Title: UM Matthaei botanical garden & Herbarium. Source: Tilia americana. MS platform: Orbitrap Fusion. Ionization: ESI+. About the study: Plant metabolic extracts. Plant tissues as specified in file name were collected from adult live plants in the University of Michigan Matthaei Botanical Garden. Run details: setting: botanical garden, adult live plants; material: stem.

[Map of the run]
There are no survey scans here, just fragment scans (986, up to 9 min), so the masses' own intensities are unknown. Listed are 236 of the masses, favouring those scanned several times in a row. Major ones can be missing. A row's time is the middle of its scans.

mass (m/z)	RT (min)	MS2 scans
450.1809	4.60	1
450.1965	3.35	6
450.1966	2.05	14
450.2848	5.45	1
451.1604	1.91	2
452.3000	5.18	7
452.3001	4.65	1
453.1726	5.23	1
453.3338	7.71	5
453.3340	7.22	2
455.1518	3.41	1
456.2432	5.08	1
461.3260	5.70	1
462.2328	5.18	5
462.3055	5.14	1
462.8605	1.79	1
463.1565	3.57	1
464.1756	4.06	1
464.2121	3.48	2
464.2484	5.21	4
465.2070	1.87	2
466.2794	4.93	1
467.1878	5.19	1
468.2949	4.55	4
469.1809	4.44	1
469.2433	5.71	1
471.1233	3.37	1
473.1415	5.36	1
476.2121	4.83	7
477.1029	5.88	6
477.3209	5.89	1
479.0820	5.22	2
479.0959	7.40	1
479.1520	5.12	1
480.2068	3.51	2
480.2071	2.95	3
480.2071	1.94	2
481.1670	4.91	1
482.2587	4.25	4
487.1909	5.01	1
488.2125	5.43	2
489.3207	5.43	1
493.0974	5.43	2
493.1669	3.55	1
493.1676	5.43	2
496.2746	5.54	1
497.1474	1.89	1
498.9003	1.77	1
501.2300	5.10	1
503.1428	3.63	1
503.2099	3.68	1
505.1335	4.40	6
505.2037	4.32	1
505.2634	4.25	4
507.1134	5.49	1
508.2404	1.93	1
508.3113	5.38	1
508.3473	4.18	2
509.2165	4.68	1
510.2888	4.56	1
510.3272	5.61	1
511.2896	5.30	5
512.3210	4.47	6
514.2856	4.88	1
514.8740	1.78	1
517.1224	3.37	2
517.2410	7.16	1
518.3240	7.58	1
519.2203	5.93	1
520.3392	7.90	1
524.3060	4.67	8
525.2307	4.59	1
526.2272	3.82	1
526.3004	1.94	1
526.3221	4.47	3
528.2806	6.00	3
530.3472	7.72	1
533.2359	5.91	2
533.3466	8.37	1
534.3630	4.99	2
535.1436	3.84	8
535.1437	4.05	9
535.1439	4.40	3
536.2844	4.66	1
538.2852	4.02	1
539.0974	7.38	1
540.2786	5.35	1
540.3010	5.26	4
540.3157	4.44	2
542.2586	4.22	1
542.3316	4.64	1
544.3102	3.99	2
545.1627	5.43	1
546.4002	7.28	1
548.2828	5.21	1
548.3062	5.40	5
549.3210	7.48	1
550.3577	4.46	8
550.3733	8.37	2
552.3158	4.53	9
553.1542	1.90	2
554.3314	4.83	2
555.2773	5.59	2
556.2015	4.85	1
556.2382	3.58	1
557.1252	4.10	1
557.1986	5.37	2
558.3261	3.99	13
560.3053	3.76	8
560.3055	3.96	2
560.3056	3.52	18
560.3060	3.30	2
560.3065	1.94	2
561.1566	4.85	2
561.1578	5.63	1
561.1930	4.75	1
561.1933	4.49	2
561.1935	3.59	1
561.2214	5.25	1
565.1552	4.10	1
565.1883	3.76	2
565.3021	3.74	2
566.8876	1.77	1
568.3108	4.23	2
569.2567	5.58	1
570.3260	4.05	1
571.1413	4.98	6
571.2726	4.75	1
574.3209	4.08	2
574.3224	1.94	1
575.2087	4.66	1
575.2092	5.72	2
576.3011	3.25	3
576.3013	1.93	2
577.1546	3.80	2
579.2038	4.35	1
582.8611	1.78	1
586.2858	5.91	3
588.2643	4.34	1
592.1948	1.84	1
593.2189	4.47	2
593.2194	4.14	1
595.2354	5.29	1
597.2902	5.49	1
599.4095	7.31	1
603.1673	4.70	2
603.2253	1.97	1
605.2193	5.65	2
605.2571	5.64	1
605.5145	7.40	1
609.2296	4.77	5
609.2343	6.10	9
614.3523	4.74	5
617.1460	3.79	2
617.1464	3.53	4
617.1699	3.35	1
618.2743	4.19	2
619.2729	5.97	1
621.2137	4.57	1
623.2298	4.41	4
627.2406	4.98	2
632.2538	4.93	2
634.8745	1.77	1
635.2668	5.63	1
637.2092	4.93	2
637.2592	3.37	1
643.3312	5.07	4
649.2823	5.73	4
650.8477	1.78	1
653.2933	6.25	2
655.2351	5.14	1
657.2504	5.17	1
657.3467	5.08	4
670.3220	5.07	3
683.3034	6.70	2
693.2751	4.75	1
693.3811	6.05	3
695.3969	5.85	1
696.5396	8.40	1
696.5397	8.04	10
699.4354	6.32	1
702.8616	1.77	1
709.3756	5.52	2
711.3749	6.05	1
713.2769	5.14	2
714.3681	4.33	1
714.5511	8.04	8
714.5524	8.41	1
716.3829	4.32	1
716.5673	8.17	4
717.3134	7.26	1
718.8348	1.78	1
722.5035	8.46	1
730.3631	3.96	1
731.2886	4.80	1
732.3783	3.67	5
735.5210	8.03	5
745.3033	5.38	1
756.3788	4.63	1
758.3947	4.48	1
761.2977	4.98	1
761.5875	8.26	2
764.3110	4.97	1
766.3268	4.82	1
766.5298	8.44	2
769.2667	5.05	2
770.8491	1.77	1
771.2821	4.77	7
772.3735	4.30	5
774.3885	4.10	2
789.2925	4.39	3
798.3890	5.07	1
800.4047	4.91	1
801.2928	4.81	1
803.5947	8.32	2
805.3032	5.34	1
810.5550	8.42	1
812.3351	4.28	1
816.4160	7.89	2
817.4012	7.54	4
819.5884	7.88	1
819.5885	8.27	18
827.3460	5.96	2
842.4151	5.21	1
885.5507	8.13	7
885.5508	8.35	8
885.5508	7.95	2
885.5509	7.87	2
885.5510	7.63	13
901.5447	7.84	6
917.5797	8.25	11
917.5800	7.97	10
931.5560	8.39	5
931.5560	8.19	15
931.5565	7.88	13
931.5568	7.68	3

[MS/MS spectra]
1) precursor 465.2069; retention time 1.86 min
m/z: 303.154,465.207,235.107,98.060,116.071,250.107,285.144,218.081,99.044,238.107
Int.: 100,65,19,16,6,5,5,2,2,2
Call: Tentatively COC1=C(NC(CCC(N)=O)COC2OC(CO)C(O)C(O)C2O)CC(O)(CO)CC1=O or a related isomer (C19H32N2O11, [M+H]+).
Peaks: 465.207 = C19H33N2O11+ (precursor); 303.154 = C13H23N2O6+ loss of C6H10O5; 285.144 = C13H21N2O5+ loss of C6H12O6; 250.107 = C13H16NO4+; 235.107 = C12H15N2O3+; 116.071 = C5H10NO2+; 98.060 = C5H8NO+
Ranked candidates for C19H32N2O11 [M+H]+: COC1=C(NC(CCC(N)=O)COC2OC(CO)C(O)C(O)C2O)CC(O)(CO)CC1=O (38%); COC1=C(NC(CCC(N)=O)COC2C(CO)OC(O)C(O)C2O)CC(O)(CO)CC1=O (18%); COC1=C(NC(CO)CCC(N)=O)CC(CO)(OC2C(CO)OC(O)C(O)C2O)CC1=O (3%); not listed (41%)

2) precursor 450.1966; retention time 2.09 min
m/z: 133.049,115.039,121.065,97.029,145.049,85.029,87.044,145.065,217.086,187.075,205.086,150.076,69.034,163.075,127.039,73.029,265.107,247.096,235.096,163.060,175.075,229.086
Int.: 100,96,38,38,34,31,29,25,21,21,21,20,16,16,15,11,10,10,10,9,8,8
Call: osmanthuside H, C19H28O11, [M+NH4]+, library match (level 2). SMILES OCC1(O)COC(OCC2OC(OCCc3ccc(O)cc3)C(O)C(O)C2O)C1O The isomer Darendoside A (OCC1OC(OCCc2ccc(O)cc2)C(OC2OCC(O)(CO)C2O)C(O)C1O) fits about as well. Compound class: Organic oxygen compounds > Organooxygen compounds.
Peaks: 247.096 = C14H15O4+; 235.096 = C13H15O4+; 229.086 = C14H13O3+; 217.086 = C13H13O3+; 205.086 = C12H13O3+; 187.075 = C12H11O2+; 175.075 = C11H11O2+; 163.075 = C10H11O2+; 163.060 = C6H11O5+; 150.076 = C5H12NO4+; 145.065 = C10H9O+; 145.049 = C6H9O4+; 133.049 = C5H9O4+; 127.039 = C6H7O3+; 121.065 = C8H9O+; 115.039 = C5H7O3+; 97.029 = C5H5O2+; 87.044 = C4H7O2+; 85.029 = C4H5O2+; 69.034 = C4H5O+

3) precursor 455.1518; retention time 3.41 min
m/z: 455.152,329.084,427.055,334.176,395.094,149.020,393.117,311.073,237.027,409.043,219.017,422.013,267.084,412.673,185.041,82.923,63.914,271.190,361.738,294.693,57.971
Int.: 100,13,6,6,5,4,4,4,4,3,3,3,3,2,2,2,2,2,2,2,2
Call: Tentatively OCC1OC(OCCc2ccc(O)cc2)C(OC2OCC(O)C(O)C2O)C(O)C1O or a related isomer (C19H28O11, [M+Na]+). Class: Organooxygen compounds. This ion alone may not settle the call.
Peaks: 455.152 = C19H28NaO11+ (precursor); 395.094 = C16H20NaO10+ loss of C3H8O; 329.084 = C12H18NaO9+ loss of C7H10O2; 311.073 = C12H16NaO8+ loss of C7H12O3; 271.190 = C15H27O4+ loss of C4HNaO7; 267.084 = C11H16NaO6+ loss of C8H12O5; 149.020 = C6H6NaO3+

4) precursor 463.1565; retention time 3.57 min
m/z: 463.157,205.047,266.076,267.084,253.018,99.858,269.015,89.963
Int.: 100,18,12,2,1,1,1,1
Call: [M+Na]+ of C21H28O10; best candidate, uncertain: COc1cc(C(O)C(CO)Oc2c(OC)cc(C(O)C(O)CO)cc2OC)ccc1O.
Peaks: 463.157 = C21H28NaO10+ (precursor); 267.084 = C11H16NaO6+ loss of C10H12O4; 266.076 = C11H15NaO6+•; 205.047 = C9H10NaO4+
Ranked candidates for C21H28O10 [M+Na]+: COc1cc(C(O)C(CO)Oc2c(OC)cc(C(O)C(O)CO)cc2OC)ccc1O (60%); not listed (40%)

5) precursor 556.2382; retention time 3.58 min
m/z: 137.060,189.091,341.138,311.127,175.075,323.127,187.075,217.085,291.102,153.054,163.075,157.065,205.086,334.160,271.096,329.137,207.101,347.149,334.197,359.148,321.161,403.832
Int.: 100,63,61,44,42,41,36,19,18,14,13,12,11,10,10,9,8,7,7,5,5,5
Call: Level 2: C26H34O12 | [M+NH4]+ | COc1cc(C(O)C2COC(c3ccc(OC4OC(CO)C(O)C(O)C4O)c(OC)c3)C2CO)ccc1O A positional isomer or stereoisomer could give the same spectrum. Belongs to Lignans, neolignans and related compounds / Lignan glycosides.
Peaks: 291.102 = C19H15O3+; 271.096 = C16H15O4+; 217.085 = C13H13O3+; 207.101 = C12H15O3+; 205.086 = C12H13O3+; 189.091 = C12H13O2+; 187.075 = C12H11O2+; 175.075 = C11H11O2+; 163.075 = C10H11O2+; 157.065 = C11H9O+; 153.054 = C8H9O3+; 137.060 = C8H9O2+

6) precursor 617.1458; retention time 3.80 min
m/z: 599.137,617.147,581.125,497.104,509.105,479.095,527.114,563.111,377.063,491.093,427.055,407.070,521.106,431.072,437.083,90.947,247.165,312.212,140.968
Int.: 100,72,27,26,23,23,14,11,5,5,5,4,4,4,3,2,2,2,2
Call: Likely Vicenin 2, O=c1cc(-c2ccc(O)cc2)oc2c(C3OC(CO)C(O)C(O)C3O)c(O)c(C3OC(CO)C(O)C(O)C3O)c(O)c12 (C27H30O15, [M+Na]+). Class: Flavonoids.
Peaks: 617.147 = C27H30NaO15+ (precursor); 599.137 = C27H28NaO14+ loss of H2O; 527.114 = C24H24NaO12+ loss of C3H6O3; 497.104 = C23H22NaO11+ loss of C4H8O4; 377.063 = C19H14NaO7+
Ranked candidates for C27H30O15 [M+Na]+: Vicenin 2, O=c1cc(-c2ccc(O)cc2)oc2c(C3OC(CO)C(O)C(O)C3O)c(O)c(C3OC(CO)C(O)C(O)C3O)c(O)c12 (83%); O=c1c(-c2ccc(O)cc2)coc2c(C3OC(CO)C(O)C(O)C3O)c(O)c(C3OC(CO)C(O)C(O)C3O)c(O)c12 (4%); not listed (13%)

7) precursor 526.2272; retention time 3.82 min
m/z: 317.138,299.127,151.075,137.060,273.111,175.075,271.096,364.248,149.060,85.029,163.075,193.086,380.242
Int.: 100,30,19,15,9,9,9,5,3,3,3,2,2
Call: Tentatively 4,7'-Epoxy-3'-methoxy-4',5,9,9'-lignanetetrol 9'-glucoside, COc1cc(C2Oc3c(O)cc(CCCO)cc3C2COC2OC(CO)C(O)C(O)C2O)ccc1O or a related isomer (C25H32O11, [M+NH4]+). Class: 2-arylbenzofuran flavonoids.
Peaks: 364.248 = C21H34NO4+ loss of C4H2O7; 317.138 = C18H21O5+; 299.127 = C18H19O4+; 273.111 = C16H17O4+; 271.096 = C16H15O4+; 175.075 = C11H11O2+; 151.075 = C9H11O2+; 137.060 = C8H9O2+
Ranked candidates for C25H32O11 [M+NH4]+: 4,7'-Epoxy-3'-methoxy-4',5,9,9'-lignanetetrol 9'-glucoside, COc1cc(C2Oc3c(O)cc(CCCO)cc3C2COC2OC(CO)C(O)C(O)C2O)ccc1O (28%); Massonianoside D, COc1cc(C2Oc3c(O)cc(CCCO)cc3C2CO)ccc1OC1OC(CO)C(O)C(O)C1O (4%); not listed (68%)

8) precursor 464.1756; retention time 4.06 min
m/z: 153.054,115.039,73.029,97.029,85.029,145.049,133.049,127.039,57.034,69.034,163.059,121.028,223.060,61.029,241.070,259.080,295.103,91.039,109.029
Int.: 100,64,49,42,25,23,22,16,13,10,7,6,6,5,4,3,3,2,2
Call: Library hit: Gaultherin; C19H26O12; [M+NH4]+; COC(=O)c1ccccc1OC1OC(COC2OCC(O)C(O)C2O)C(O)C(O)C1O. Regioisomers cannot be ruled out by MS2. Class: Organooxygen compounds.
Peaks: 295.103 = C11H19O9+ loss of C8H11NO3; 259.080 = C11H15O7+; 241.070 = C11H13O6+; 223.060 = C11H11O5+; 163.059 = C6H11O5+; 153.054 = C8H9O3+; 145.049 = C6H9O4+; 133.049 = C5H9O4+; 127.039 = C6H7O3+; 121.028 = C7H5O2+; 115.039 = C5H7O3+; 109.029 = C6H5O2+; 97.029 = C5H5O2+; 91.039 = C3H7O3+; 85.029 = C4H5O2+; 73.029 = C3H5O2+; 69.034 = C4H5O+; 61.029 = C2H5O2+; 57.034 = C3H5O+

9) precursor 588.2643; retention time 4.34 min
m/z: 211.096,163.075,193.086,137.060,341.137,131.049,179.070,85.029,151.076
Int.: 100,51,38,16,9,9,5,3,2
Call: Tentatively COc1cc(C(O)C(CO)Oc2c(OC)cc(CCCO)cc2OC)ccc1OC1OC(CO)C(O)C(O)C1O or a related isomer (C27H38O13, [M+NH4]+). Class: Lignan glycosides.
Peaks: 211.096 = C11H15O4+; 193.086 = C11H13O3+; 179.070 = C10H11O3+; 163.075 = C10H11O2+; 137.060 = C8H9O2+; 131.049 = C9H7O+

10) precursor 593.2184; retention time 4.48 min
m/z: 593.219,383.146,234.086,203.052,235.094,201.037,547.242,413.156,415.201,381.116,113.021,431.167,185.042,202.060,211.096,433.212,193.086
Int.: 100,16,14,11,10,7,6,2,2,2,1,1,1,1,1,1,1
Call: Tentatively Rourinoside, COc1cc(C(OC2OC(CO)C(O)C(O)C2O)C(CO)Oc2c(OC)cc(CCCO)cc2OC)ccc1O or a related isomer (C27H38O13, [M+Na]+). Class: Lignan glycosides.
Peaks: 593.219 = C27H38NaO13+ (precursor); 431.167 = C21H28NaO8+ loss of C6H10O5; 413.156 = C21H26NaO7+ loss of C6H12O6; 383.146 = C20H24NaO6+; 235.094 = C11H16NaO4+; 234.086 = C11H15NaO4+•; 211.096 = C11H15O4+; 203.052 = C6H12NaO6+; 201.037 = C6H10NaO6+; 185.042 = C6H10NaO5+; 113.021 = C3H6NaO3+
Ranked candidates for C27H38O13 [M+Na]+: Rourinoside, COc1cc(C(OC2OC(CO)C(O)C(O)C2O)C(CO)Oc2c(OC)cc(CCCO)cc2OC)ccc1O (42%); not listed (58%)

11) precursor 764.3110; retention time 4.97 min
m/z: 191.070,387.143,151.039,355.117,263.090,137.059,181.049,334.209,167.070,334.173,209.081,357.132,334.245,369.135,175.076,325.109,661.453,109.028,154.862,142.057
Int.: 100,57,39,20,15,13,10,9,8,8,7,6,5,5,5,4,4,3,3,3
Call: Tentatively COc1cc(C2OC(c3cc(OC)c(OC(CO)C(O)c4ccc(OC5OC(CO)C(O)C(O)C5O)c(OC)c4)c(OC)c3)C3COCC23)ccc1O or a related isomer (C37H46O16, [M+NH4]+). Class: Lignan glycosides.
Peaks: 387.143 = C21H23O7+; 357.132 = C20H21O6+; 355.117 = C20H19O6+; 263.090 = C14H15O5+; 209.081 = C11H13O4+; 191.070 = C11H11O3+; 181.049 = C9H9O4+; 175.076 = C11H11O2+; 167.070 = C9H11O3+; 151.039 = C8H7O3+; 137.059 = C8H9O2+

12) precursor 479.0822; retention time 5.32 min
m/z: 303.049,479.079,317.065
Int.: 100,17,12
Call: Tentatively Quercetin-3-O-glucuronide, O=C(O)C1OC(Oc2c(-c3ccc(O)c(O)c3)oc3cc(O)cc(O)c3c2=O)C(O)C(O)C1O or a related isomer (C21H18O13, [M+H]+). Class: Flavonoids.
Peaks: 479.079 = C21H19O13+ (precursor); 317.065 = C16H13O7+ loss of C5H6O6; 303.049 = C15H11O7+ loss of C6H8O6

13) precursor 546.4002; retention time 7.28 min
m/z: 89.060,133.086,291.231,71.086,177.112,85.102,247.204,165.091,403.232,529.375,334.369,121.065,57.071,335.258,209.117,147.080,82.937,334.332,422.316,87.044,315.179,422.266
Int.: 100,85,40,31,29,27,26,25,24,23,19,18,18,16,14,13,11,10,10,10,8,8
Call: Tentatively CCCCCCCCCc1ccc(OCCOCCOCCOCCOCCOCCOCCO)cc1 or a related isomer (C29H52O8, [M+NH4]+). Class: Benzene and substituted derivatives.
Peaks: 529.375 = C29H53O8+ loss of NH3; 403.232 = C20H35O8+ loss of C9H21N; 315.179 = C16H27O6+; 291.231 = C19H31O2+; 247.204 = C17H27O+; 209.117 = C12H17O3+; 165.091 = C10H13O2+; 147.080 = C10H11O+; 121.065 = C8H9O+; 87.044 = C4H7O2+; 85.102 = C6H13+; 71.086 = C5H11+; 57.071 = C4H9+
Ranked candidates for C29H52O8 [M+NH4]+: CCCCCCCCCc1ccc(OCCOCCOCCOCCOCCOCCOCCO)cc1 (21%); CCCCCCC(C)(C)c1ccc(OCCOCCOCCOCCOCCOCCOCCO)cc1 (18%); not listed (61%)

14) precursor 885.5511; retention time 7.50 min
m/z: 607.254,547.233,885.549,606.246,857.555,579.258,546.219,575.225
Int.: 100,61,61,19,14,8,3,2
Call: Tentatively Pheophytin-b, C=Cc1c(C)c2cc3nc(c4c5[nH]c(cc6nc(cc1[nH]2)C(C=O)=C6CC)c(C)c5C(=O)C4C(=O)OC)C(CCC(=O)OCC=C(C)CCCC(C)CCCC(C)CCCC(C)C)C3C or a related isomer (C55H72N4O6, [M+H]+). Class: Tetrapyrroles and derivatives.
Peaks: 885.549 = C55H73N4O6+ (precursor); 857.555 = C54H73N4O5+ loss of CO; 607.254 = C35H35N4O6+; 606.246 = C35H34N4O6+•; 579.258 = C34H35N4O5+; 547.233 = C33H31N4O4+

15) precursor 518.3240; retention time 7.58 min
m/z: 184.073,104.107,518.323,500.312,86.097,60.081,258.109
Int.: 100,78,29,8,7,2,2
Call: [M+H]+ of LPC 18:3, C26H48NO7P (rule-based lipid annotation).
Peaks: 518.323 = C26H49NO7P+ (precursor); 500.312 = C26H47NO6P+ loss of H2O; 184.073 = C5H15NO4P+; 104.107 = C5H14NO+; 86.097 = C5H12N+

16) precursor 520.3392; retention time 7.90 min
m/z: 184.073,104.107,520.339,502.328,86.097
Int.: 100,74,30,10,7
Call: lysophosphatidylcholine; LPC 18:2; C26H50NO7P; [M+H]+.
Peaks: 520.339 = C26H51NO7P+ (precursor); 502.328 = C26H49NO6P+ loss of H2O; 184.073 = C5H15NO4P+; 104.107 = C5H14NO+; 86.097 = C5H12N+

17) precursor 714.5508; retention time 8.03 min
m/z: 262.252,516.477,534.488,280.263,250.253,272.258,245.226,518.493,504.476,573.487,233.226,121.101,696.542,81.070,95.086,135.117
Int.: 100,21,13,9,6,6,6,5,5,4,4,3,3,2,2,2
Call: A weak lead: HexCer 34:2;O3, C40H75NO9, [M+H]+.
Peaks: 573.487 = C37H65O4+; 534.488 = C34H64NO3+ loss of C6H12O6; 518.493 = C34H64NO2+ loss of C6H12O7; 516.477 = C34H62NO2+ loss of C6H14O7; 504.476 = C33H62NO2+; 280.263 = C18H34NO+; 272.258 = C16H34NO2+; 262.252 = C18H32N+; 250.253 = C17H32N+; 245.226 = C18H29+

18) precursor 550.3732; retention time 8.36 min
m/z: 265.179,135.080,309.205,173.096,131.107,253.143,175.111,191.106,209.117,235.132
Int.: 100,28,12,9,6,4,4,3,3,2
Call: [M+NH4]+ of C31H48O7; best candidate, uncertain: CCCCOCCOCC(O)COc1ccc(C(C)(C)c2ccc(OCC(O)COCCCC)cc2)cc1. Class: Benzene and substituted derivatives.
Peaks: 309.205 = C18H29O4+; 265.179 = C16H25O3+; 253.143 = C14H21O4+; 173.096 = C12H13O+; 135.080 = C9H11O+; 131.107 = C7H15O2+
Ranked candidates for C31H48O7 [M+NH4]+: CCCCOCCOCC(O)COc1ccc(C(C)(C)c2ccc(OCC(O)COCCCC)cc2)cc1 (65%); CC(C)COCCOCC(O)COc1ccc(C(C)(C)c2ccc(OCC(O)COCC(C)C)cc2)cc1 (in silico) (3%); not listed (32%)

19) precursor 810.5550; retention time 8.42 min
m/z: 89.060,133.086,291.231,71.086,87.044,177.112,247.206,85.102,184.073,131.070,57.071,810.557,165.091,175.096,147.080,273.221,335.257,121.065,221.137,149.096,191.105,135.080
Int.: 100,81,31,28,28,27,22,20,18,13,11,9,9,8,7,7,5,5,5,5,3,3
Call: Tentatively CCCCCCCCCc1ccc(OCCOCCOCCOCCOCCOCCOCCOCCOCCOCCOCCOCCOCCO)cc1 or a related isomer (C41H76O14, [M+NH4]+).
Peaks: 810.557 = C41H80NO14+ (precursor); 335.257 = C21H35O3+; 291.231 = C19H31O2+; 273.221 = C19H29O+; 247.206 = C17H27O+; 221.137 = C10H21O5+; 177.112 = C8H17O4+; 175.096 = C8H15O4+; 165.091 = C10H13O2+; 149.096 = C10H13O+; 147.080 = C10H11O+; 133.086 = C6H13O3+; 131.070 = C6H11O3+; 121.065 = C8H9O+; 89.060 = C4H9O2+; 87.044 = C4H7O2+; 85.102 = C6H13+; 71.086 = C5H11+; 57.071 = C4H9+
Ranked candidates for C41H76O14 [M+NH4]+: CCCCCCCCCc1ccc(OCCOCCOCCOCCOCCOCCOCCOCCOCCOCCOCCOCCOCCO)cc1 (23%); CCCCCCC(C)(C)c1ccc(OCCOCCOCCOCCOCCOCCOCCOCCOCCOCCOCCOCCOCCO)cc1 (5%); CCC(C)CCC(CC)c1ccc(OCCOCCOCCOCCOCCOCCOCCOCCOCCOCCOCCOCCOCCO)cc1 (5%); CCCCCC(C)(CC)c1ccc(OCCOCCOCCOCCOCCOCCOCCOCCOCCOCCOCCOCCOCCO)cc1 (3%); not listed (64%)

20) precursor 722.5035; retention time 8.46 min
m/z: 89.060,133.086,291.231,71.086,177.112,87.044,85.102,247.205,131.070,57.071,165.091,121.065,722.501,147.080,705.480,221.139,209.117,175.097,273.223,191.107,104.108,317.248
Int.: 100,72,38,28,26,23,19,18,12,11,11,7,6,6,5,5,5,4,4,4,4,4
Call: Tentatively CCCCCCCCCc1ccc(OCCOCCOCCOCCOCCOCCOCCOCCOCCOCCOCCO)cc1 or a related isomer (C37H68O12, [M+NH4]+). Class: Phenol ethers.
Peaks: 722.501 = C37H72NO12+ (precursor); 705.480 = C37H69O12+ loss of NH3; 291.231 = C19H31O2+; 273.223 = C19H29O+; 247.205 = C17H27O+; 221.139 = C10H21O5+; 209.117 = C12H17O3+; 191.107 = C12H15O2+; 177.112 = C8H17O4+; 175.097 = C8H15O4+; 165.091 = C10H13O2+; 147.080 = C10H11O+; 133.086 = C6H13O3+; 131.070 = C6H11O3+; 121.065 = C8H9O+; 89.060 = C4H9O2+; 87.044 = C4H7O2+; 85.102 = C6H13+; 71.086 = C5H11+; 57.071 = C4H9+
Ranked candidates for C37H68O12 [M+NH4]+: CCCCCCCCCc1ccc(OCCOCCOCCOCCOCCOCCOCCOCCOCCOCCOCCO)cc1 (37%); CCCCCCC(C)(C)c1ccc(OCCOCCOCCOCCOCCOCCOCCOCCOCCOCCOCCO)cc1 (11%); CCC(C)CCC(CC)c1ccc(OCCOCCOCCOCCOCCOCCOCCOCCOCCOCCOCCO)cc1 (6%); not listed (46%)

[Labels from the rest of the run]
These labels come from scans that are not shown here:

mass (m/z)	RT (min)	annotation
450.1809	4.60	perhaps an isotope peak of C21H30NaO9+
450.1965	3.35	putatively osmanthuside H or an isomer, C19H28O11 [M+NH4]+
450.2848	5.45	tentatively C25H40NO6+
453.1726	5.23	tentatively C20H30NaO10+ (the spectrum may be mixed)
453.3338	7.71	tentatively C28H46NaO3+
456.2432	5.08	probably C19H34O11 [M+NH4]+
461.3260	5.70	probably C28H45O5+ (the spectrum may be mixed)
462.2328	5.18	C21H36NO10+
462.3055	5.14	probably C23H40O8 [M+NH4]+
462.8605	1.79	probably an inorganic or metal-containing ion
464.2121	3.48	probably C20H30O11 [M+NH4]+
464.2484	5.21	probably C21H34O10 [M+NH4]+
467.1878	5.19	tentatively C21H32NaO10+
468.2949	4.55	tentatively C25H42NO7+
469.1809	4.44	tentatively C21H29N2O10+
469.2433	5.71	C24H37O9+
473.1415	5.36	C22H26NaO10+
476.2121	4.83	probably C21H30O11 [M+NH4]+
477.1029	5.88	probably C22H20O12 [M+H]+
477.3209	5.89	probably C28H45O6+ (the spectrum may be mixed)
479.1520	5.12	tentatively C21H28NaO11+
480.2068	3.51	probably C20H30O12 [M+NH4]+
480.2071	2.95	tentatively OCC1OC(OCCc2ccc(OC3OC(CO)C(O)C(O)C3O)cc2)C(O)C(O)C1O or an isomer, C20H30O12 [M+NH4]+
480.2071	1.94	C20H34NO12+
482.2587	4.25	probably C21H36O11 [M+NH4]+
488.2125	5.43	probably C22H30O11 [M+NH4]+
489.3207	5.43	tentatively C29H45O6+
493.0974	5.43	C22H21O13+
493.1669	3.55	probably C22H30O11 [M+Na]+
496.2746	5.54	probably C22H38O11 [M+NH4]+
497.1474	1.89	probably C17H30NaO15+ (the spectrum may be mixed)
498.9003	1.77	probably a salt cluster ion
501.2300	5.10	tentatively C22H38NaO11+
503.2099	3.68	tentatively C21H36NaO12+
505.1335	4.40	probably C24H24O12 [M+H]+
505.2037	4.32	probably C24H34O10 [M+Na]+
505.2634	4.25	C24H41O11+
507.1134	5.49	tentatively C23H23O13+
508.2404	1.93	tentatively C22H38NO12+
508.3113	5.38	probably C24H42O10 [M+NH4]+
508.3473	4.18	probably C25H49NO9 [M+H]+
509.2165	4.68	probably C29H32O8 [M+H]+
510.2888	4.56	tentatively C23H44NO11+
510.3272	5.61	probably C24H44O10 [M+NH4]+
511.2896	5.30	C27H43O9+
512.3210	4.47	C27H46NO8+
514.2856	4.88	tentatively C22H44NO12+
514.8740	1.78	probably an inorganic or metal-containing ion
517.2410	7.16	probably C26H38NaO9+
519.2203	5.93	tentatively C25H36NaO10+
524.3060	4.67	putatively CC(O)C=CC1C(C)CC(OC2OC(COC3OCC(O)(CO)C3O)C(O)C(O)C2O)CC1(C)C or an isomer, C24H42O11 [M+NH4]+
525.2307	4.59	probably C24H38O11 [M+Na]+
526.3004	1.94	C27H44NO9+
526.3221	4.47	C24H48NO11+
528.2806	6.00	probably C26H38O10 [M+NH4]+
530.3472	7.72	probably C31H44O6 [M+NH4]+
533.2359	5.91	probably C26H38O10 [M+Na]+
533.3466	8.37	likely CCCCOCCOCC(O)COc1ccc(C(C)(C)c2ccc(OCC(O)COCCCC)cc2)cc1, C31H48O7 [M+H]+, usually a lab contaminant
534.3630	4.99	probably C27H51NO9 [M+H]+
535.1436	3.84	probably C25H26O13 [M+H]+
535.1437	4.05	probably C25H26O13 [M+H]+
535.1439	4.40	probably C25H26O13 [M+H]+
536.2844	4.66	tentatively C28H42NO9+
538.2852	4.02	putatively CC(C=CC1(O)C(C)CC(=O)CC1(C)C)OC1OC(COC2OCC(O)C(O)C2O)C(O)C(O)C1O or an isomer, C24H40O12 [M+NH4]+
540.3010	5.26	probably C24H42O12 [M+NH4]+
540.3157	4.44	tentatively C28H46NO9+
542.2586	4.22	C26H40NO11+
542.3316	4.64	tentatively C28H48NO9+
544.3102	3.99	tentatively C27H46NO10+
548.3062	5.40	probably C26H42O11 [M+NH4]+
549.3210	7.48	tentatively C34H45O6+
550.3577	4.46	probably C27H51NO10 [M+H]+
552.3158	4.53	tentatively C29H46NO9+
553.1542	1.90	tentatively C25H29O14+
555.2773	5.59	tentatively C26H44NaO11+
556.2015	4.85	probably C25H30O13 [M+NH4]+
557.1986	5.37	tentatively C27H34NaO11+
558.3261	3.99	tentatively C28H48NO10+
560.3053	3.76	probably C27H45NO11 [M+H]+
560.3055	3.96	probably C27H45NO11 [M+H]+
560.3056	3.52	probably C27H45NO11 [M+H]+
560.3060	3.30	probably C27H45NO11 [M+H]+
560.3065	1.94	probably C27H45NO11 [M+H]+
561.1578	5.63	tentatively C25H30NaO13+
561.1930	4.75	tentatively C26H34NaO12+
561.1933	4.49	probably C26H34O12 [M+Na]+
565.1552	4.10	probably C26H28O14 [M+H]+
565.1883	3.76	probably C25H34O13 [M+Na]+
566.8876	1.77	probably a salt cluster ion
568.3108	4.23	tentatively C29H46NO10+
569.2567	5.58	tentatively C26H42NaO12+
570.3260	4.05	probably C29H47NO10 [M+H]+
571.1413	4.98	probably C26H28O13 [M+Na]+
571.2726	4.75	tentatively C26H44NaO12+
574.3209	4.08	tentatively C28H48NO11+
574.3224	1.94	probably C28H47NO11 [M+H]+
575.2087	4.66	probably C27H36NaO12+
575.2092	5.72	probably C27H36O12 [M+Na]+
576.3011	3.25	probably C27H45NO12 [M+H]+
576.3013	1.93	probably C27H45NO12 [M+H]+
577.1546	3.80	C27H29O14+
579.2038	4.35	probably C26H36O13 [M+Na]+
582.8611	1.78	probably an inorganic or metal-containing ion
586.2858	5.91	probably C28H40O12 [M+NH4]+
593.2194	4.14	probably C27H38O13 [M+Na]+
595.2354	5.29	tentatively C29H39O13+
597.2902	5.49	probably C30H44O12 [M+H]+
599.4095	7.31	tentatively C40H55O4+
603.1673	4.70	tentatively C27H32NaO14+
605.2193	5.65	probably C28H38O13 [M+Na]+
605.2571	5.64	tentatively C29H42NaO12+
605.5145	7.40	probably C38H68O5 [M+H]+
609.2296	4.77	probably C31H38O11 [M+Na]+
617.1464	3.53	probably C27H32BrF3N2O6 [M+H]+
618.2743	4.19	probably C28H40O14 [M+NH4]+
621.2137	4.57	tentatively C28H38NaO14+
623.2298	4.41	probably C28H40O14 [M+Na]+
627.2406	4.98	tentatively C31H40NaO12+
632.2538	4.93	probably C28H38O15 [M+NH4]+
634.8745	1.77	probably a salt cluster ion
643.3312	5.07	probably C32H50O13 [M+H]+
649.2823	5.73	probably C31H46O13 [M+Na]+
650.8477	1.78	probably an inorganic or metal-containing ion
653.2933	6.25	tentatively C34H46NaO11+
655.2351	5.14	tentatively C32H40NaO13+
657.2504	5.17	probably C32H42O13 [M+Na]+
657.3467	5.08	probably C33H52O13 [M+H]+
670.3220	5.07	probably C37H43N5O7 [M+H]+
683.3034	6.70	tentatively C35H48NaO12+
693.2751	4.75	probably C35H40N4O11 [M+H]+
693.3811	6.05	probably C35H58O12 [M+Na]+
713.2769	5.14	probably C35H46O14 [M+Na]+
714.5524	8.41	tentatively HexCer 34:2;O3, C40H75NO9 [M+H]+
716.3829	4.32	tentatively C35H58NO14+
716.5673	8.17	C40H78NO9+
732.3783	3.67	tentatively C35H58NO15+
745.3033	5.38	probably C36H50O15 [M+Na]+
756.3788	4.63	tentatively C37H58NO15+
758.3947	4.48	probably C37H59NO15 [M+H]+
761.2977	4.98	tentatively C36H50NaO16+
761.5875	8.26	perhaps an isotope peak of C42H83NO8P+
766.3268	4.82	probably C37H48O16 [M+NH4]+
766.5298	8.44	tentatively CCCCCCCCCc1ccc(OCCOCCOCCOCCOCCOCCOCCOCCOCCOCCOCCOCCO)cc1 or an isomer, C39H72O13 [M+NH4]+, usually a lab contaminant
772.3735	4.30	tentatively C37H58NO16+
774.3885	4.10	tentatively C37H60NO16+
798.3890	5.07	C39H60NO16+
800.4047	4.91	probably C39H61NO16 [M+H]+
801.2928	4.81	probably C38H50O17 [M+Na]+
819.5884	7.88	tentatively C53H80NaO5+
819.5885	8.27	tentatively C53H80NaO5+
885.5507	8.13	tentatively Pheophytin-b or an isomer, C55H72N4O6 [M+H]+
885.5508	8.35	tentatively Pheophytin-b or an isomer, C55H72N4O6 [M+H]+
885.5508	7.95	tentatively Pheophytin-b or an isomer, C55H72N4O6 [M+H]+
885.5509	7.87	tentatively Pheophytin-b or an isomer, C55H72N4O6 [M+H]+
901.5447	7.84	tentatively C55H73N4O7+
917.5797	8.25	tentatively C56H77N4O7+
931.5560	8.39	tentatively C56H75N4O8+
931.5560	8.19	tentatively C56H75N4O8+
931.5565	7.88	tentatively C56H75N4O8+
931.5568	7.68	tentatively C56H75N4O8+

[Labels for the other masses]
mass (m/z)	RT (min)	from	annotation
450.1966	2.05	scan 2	putatively osmanthuside H or an isomer, C19H28O11 [M+NH4]+
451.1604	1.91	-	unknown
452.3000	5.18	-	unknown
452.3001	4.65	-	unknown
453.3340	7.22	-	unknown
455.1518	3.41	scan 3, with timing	tentatively OCC1OC(OCCc2ccc(O)cc2)C(OC2OCC(O)C(O)C2O)C(O)C1O or an isomer, C19H28O11 [M+Na]+, though it may just be [M+Na]+ of the molecule that gives 450.1965 (putatively osmanthuside H or an isomer)
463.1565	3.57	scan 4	tentatively COc1cc(C(O)C(CO)Oc2c(OC)cc(C(O)C(O)CO)cc2OC)ccc1O, C21H28O10 [M+Na]+
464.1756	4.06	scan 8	putatively Gaultherin or an isomer, C19H26O12 [M+NH4]+
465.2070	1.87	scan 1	tentatively COC1=C(NC(CCC(N)=O)COC2OC(CO)C(O)C(O)C2O)CC(O)(CO)CC1=O or an isomer, C19H32N2O11 [M+H]+
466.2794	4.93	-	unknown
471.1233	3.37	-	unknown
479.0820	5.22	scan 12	tentatively Quercetin-3-O-glucuronide or an isomer, C21H18O13 [M+H]+
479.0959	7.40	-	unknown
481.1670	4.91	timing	probably [M+Na]+ of the molecule that gives 476.2121 (C21H30O11)
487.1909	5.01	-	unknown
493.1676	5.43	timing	probably [M+Na]+ of the molecule that gives 488.2125 (C22H30O11)
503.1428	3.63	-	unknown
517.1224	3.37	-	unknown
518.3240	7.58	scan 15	LPC 18:3, C26H48NO7P [M+H]+
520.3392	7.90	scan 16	LPC 18:2, C26H50NO7P [M+H]+
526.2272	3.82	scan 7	tentatively 4,7'-Epoxy-3'-methoxy-4',5,9,9'-lignanetetrol 9'-glucoside or an isomer, C25H32O11 [M+NH4]+
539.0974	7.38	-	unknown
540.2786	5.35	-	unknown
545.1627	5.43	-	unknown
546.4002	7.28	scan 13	tentatively CCCCCCCCCc1ccc(OCCOCCOCCOCCOCCOCCOCCO)cc1 or an isomer, C29H52O8 [M+NH4]+, usually a lab contaminant
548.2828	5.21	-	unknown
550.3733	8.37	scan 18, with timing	probably [M+NH4]+ of the molecule that gives 533.3466 (C31H48O7), usually a lab contaminant
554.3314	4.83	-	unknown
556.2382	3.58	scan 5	putatively COc1cc(C(O)C2COC(c3ccc(OC4OC(CO)C(O)C(O)C4O)c(OC)c3)C2CO)ccc1O or an isomer, C26H34O12 [M+NH4]+
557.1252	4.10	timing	probably [M+Na]+ of the molecule that gives 535.1437 (C25H26O13)
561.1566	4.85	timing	probably [M+Na]+ of the molecule that gives 556.2015 (C25H30O13)
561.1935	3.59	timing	probably [M+Na]+ of the molecule that gives 556.2382 (C26H34O12)
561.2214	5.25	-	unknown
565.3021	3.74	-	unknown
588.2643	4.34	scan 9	tentatively COc1cc(C(O)C(CO)Oc2c(OC)cc(CCCO)cc2OC)ccc1OC1OC(CO)C(O)C(O)C1O or an isomer, C27H38O13 [M+NH4]+
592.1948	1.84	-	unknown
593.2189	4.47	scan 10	tentatively Rourinoside or an isomer, C27H38O13 [M+Na]+
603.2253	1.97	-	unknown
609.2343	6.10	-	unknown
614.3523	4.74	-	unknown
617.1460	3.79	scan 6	likely Vicenin 2, C27H30O15 [M+Na]+
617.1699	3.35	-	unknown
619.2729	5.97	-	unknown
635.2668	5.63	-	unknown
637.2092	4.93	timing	probably [M+Na]+ of the molecule that gives 632.2538 (C28H38O15)
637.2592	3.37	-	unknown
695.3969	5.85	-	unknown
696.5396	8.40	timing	probably [M+H-H2O]+ of the molecule that gives 714.5524 (tentatively HexCer 34:2;O3)
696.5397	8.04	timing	probably [M+H-H2O]+ of the molecule that gives 714.5511 (tentatively HexCer 34:2;O3)
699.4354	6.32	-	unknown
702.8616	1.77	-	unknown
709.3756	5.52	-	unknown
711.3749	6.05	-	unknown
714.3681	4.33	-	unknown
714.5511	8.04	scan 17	tentatively HexCer 34:2;O3, C40H75NO9 [M+H]+
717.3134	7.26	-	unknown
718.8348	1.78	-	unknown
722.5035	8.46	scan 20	tentatively CCCCCCCCCc1ccc(OCCOCCOCCOCCOCCOCCOCCOCCOCCOCCOCCO)cc1 or an isomer, C37H68O12 [M+NH4]+, usually a lab contaminant
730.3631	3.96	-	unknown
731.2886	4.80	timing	probably [M+H-H2O]+ of the molecule that gives 766.3268 (C37H48O16)
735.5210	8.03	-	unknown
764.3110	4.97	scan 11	tentatively COc1cc(C2OC(c3cc(OC)c(OC(CO)C(O)c4ccc(OC5OC(CO)C(O)C(O)C5O)c(OC)c4)c(OC)c3)C3COCC23)ccc1O or an isomer, C37H46O16 [M+NH4]+
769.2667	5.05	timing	probably [M+Na]+ of the molecule that gives 764.3110 (C37H46O16)
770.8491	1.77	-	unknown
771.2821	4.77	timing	probably [M+Na]+ of the molecule that gives 766.3268 (C37H48O16)
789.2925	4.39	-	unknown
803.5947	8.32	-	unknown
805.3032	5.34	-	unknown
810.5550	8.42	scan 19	tentatively CCCCCCCCCc1ccc(OCCOCCOCCOCCOCCOCCOCCOCCOCCOCCOCCOCCOCCO)cc1 or an isomer, C41H76O14 [M+NH4]+, usually a lab contaminant
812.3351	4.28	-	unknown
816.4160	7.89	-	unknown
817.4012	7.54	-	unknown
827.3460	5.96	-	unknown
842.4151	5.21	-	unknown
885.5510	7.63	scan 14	tentatively Pheophytin-b or an isomer, C55H72N4O6 [M+H]+
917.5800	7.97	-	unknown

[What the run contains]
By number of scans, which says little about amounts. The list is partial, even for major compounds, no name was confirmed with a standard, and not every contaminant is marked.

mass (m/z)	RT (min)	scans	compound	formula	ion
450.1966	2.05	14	putatively osmanthuside H or an isomer	C19H28O11	[M+NH4]+
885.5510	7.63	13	tentatively Pheophytin-b or an isomer	C55H72N4O6	[M+H]+
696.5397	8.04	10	tentatively HexCer 34:2;O3	C40H75NO9	probably [M+H-H2O]+
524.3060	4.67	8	putatively CC(O)C=CC1C(C)CC(OC2OC(COC3OCC(O)(CO)C3O)C(O)C(O)C2O)CC1(C)C or an isomer	C24H42O11	[M+NH4]+
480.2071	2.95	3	tentatively OCC1OC(OCCc2ccc(OC3OC(CO)C(O)C(O)C3O)cc2)C(O)C(O)C1O or an isomer	C20H30O12	[M+NH4]+
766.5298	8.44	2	tentatively CCCCCCCCCc1ccc(OCCOCCOCCOCCOCCOCCOCCOCCOCCOCCOCCOCCO)cc1 or an isomer, usually a lab contaminant	C39H72O13	[M+NH4]+
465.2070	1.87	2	tentatively COC1=C(NC(CCC(N)=O)COC2OC(CO)C(O)C(O)C2O)CC(O)(CO)CC1=O or an isomer	C19H32N2O11	[M+H]+
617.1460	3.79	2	likely Vicenin 2	C27H30O15	[M+Na]+
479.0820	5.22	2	tentatively Quercetin-3-O-glucuronide or an isomer	C21H18O13	[M+H]+
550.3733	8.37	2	likely CCCCOCCOCC(O)COc1ccc(C(C)(C)c2ccc(OCC(O)COCCCC)cc2)cc1, usually a lab contaminant	C31H48O7	probably [M+NH4]+
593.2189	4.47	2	tentatively Rourinoside or an isomer	C27H38O13	[M+Na]+
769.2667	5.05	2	tentatively COc1cc(C2OC(c3cc(OC)c(OC(CO)C(O)c4ccc(OC5OC(CO)C(O)C(O)C5O)c(OC)c4)c(OC)c3)C3COCC23)ccc1O or an isomer	C37H46O16	probably [M+Na]+
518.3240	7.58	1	LPC 18:3	C26H48NO7P	[M+H]+
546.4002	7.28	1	tentatively CCCCCCCCCc1ccc(OCCOCCOCCOCCOCCOCCOCCO)cc1 or an isomer, usually a lab contaminant	C29H52O8	[M+NH4]+
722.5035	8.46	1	tentatively CCCCCCCCCc1ccc(OCCOCCOCCOCCOCCOCCOCCOCCOCCOCCOCCO)cc1 or an isomer, usually a lab contaminant	C37H68O12	[M+NH4]+
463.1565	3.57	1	tentatively COc1cc(C(O)C(CO)Oc2c(OC)cc(C(O)C(O)CO)cc2OC)ccc1O	C21H28O10	[M+Na]+
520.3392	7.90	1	LPC 18:2	C26H50NO7P	[M+H]+
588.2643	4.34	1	tentatively COc1cc(C(O)C(CO)Oc2c(OC)cc(CCCO)cc2OC)ccc1OC1OC(CO)C(O)C(O)C1O or an isomer	C27H38O13	[M+NH4]+
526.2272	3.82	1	tentatively 4,7'-Epoxy-3'-methoxy-4',5,9,9'-lignanetetrol 9'-glucoside or an isomer	C25H32O11	[M+NH4]+
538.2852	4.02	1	putatively CC(C=CC1(O)C(C)CC(=O)CC1(C)C)OC1OC(COC2OCC(O)C(O)C2O)C(O)C(O)C1O or an isomer	C24H40O12	[M+NH4]+
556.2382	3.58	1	putatively COc1cc(C(O)C2COC(c3ccc(OC4OC(CO)C(O)C(O)C4O)c(OC)c3)C2CO)ccc1O or an isomer	C26H34O12	[M+NH4]+
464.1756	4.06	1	putatively Gaultherin or an isomer	C19H26O12	[M+NH4]+
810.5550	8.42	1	tentatively CCCCCCCCCc1ccc(OCCOCCOCCOCCOCCOCCOCCOCCOCCOCCOCCOCCOCCO)cc1 or an isomer, usually a lab contaminant	C41H76O14	[M+NH4]+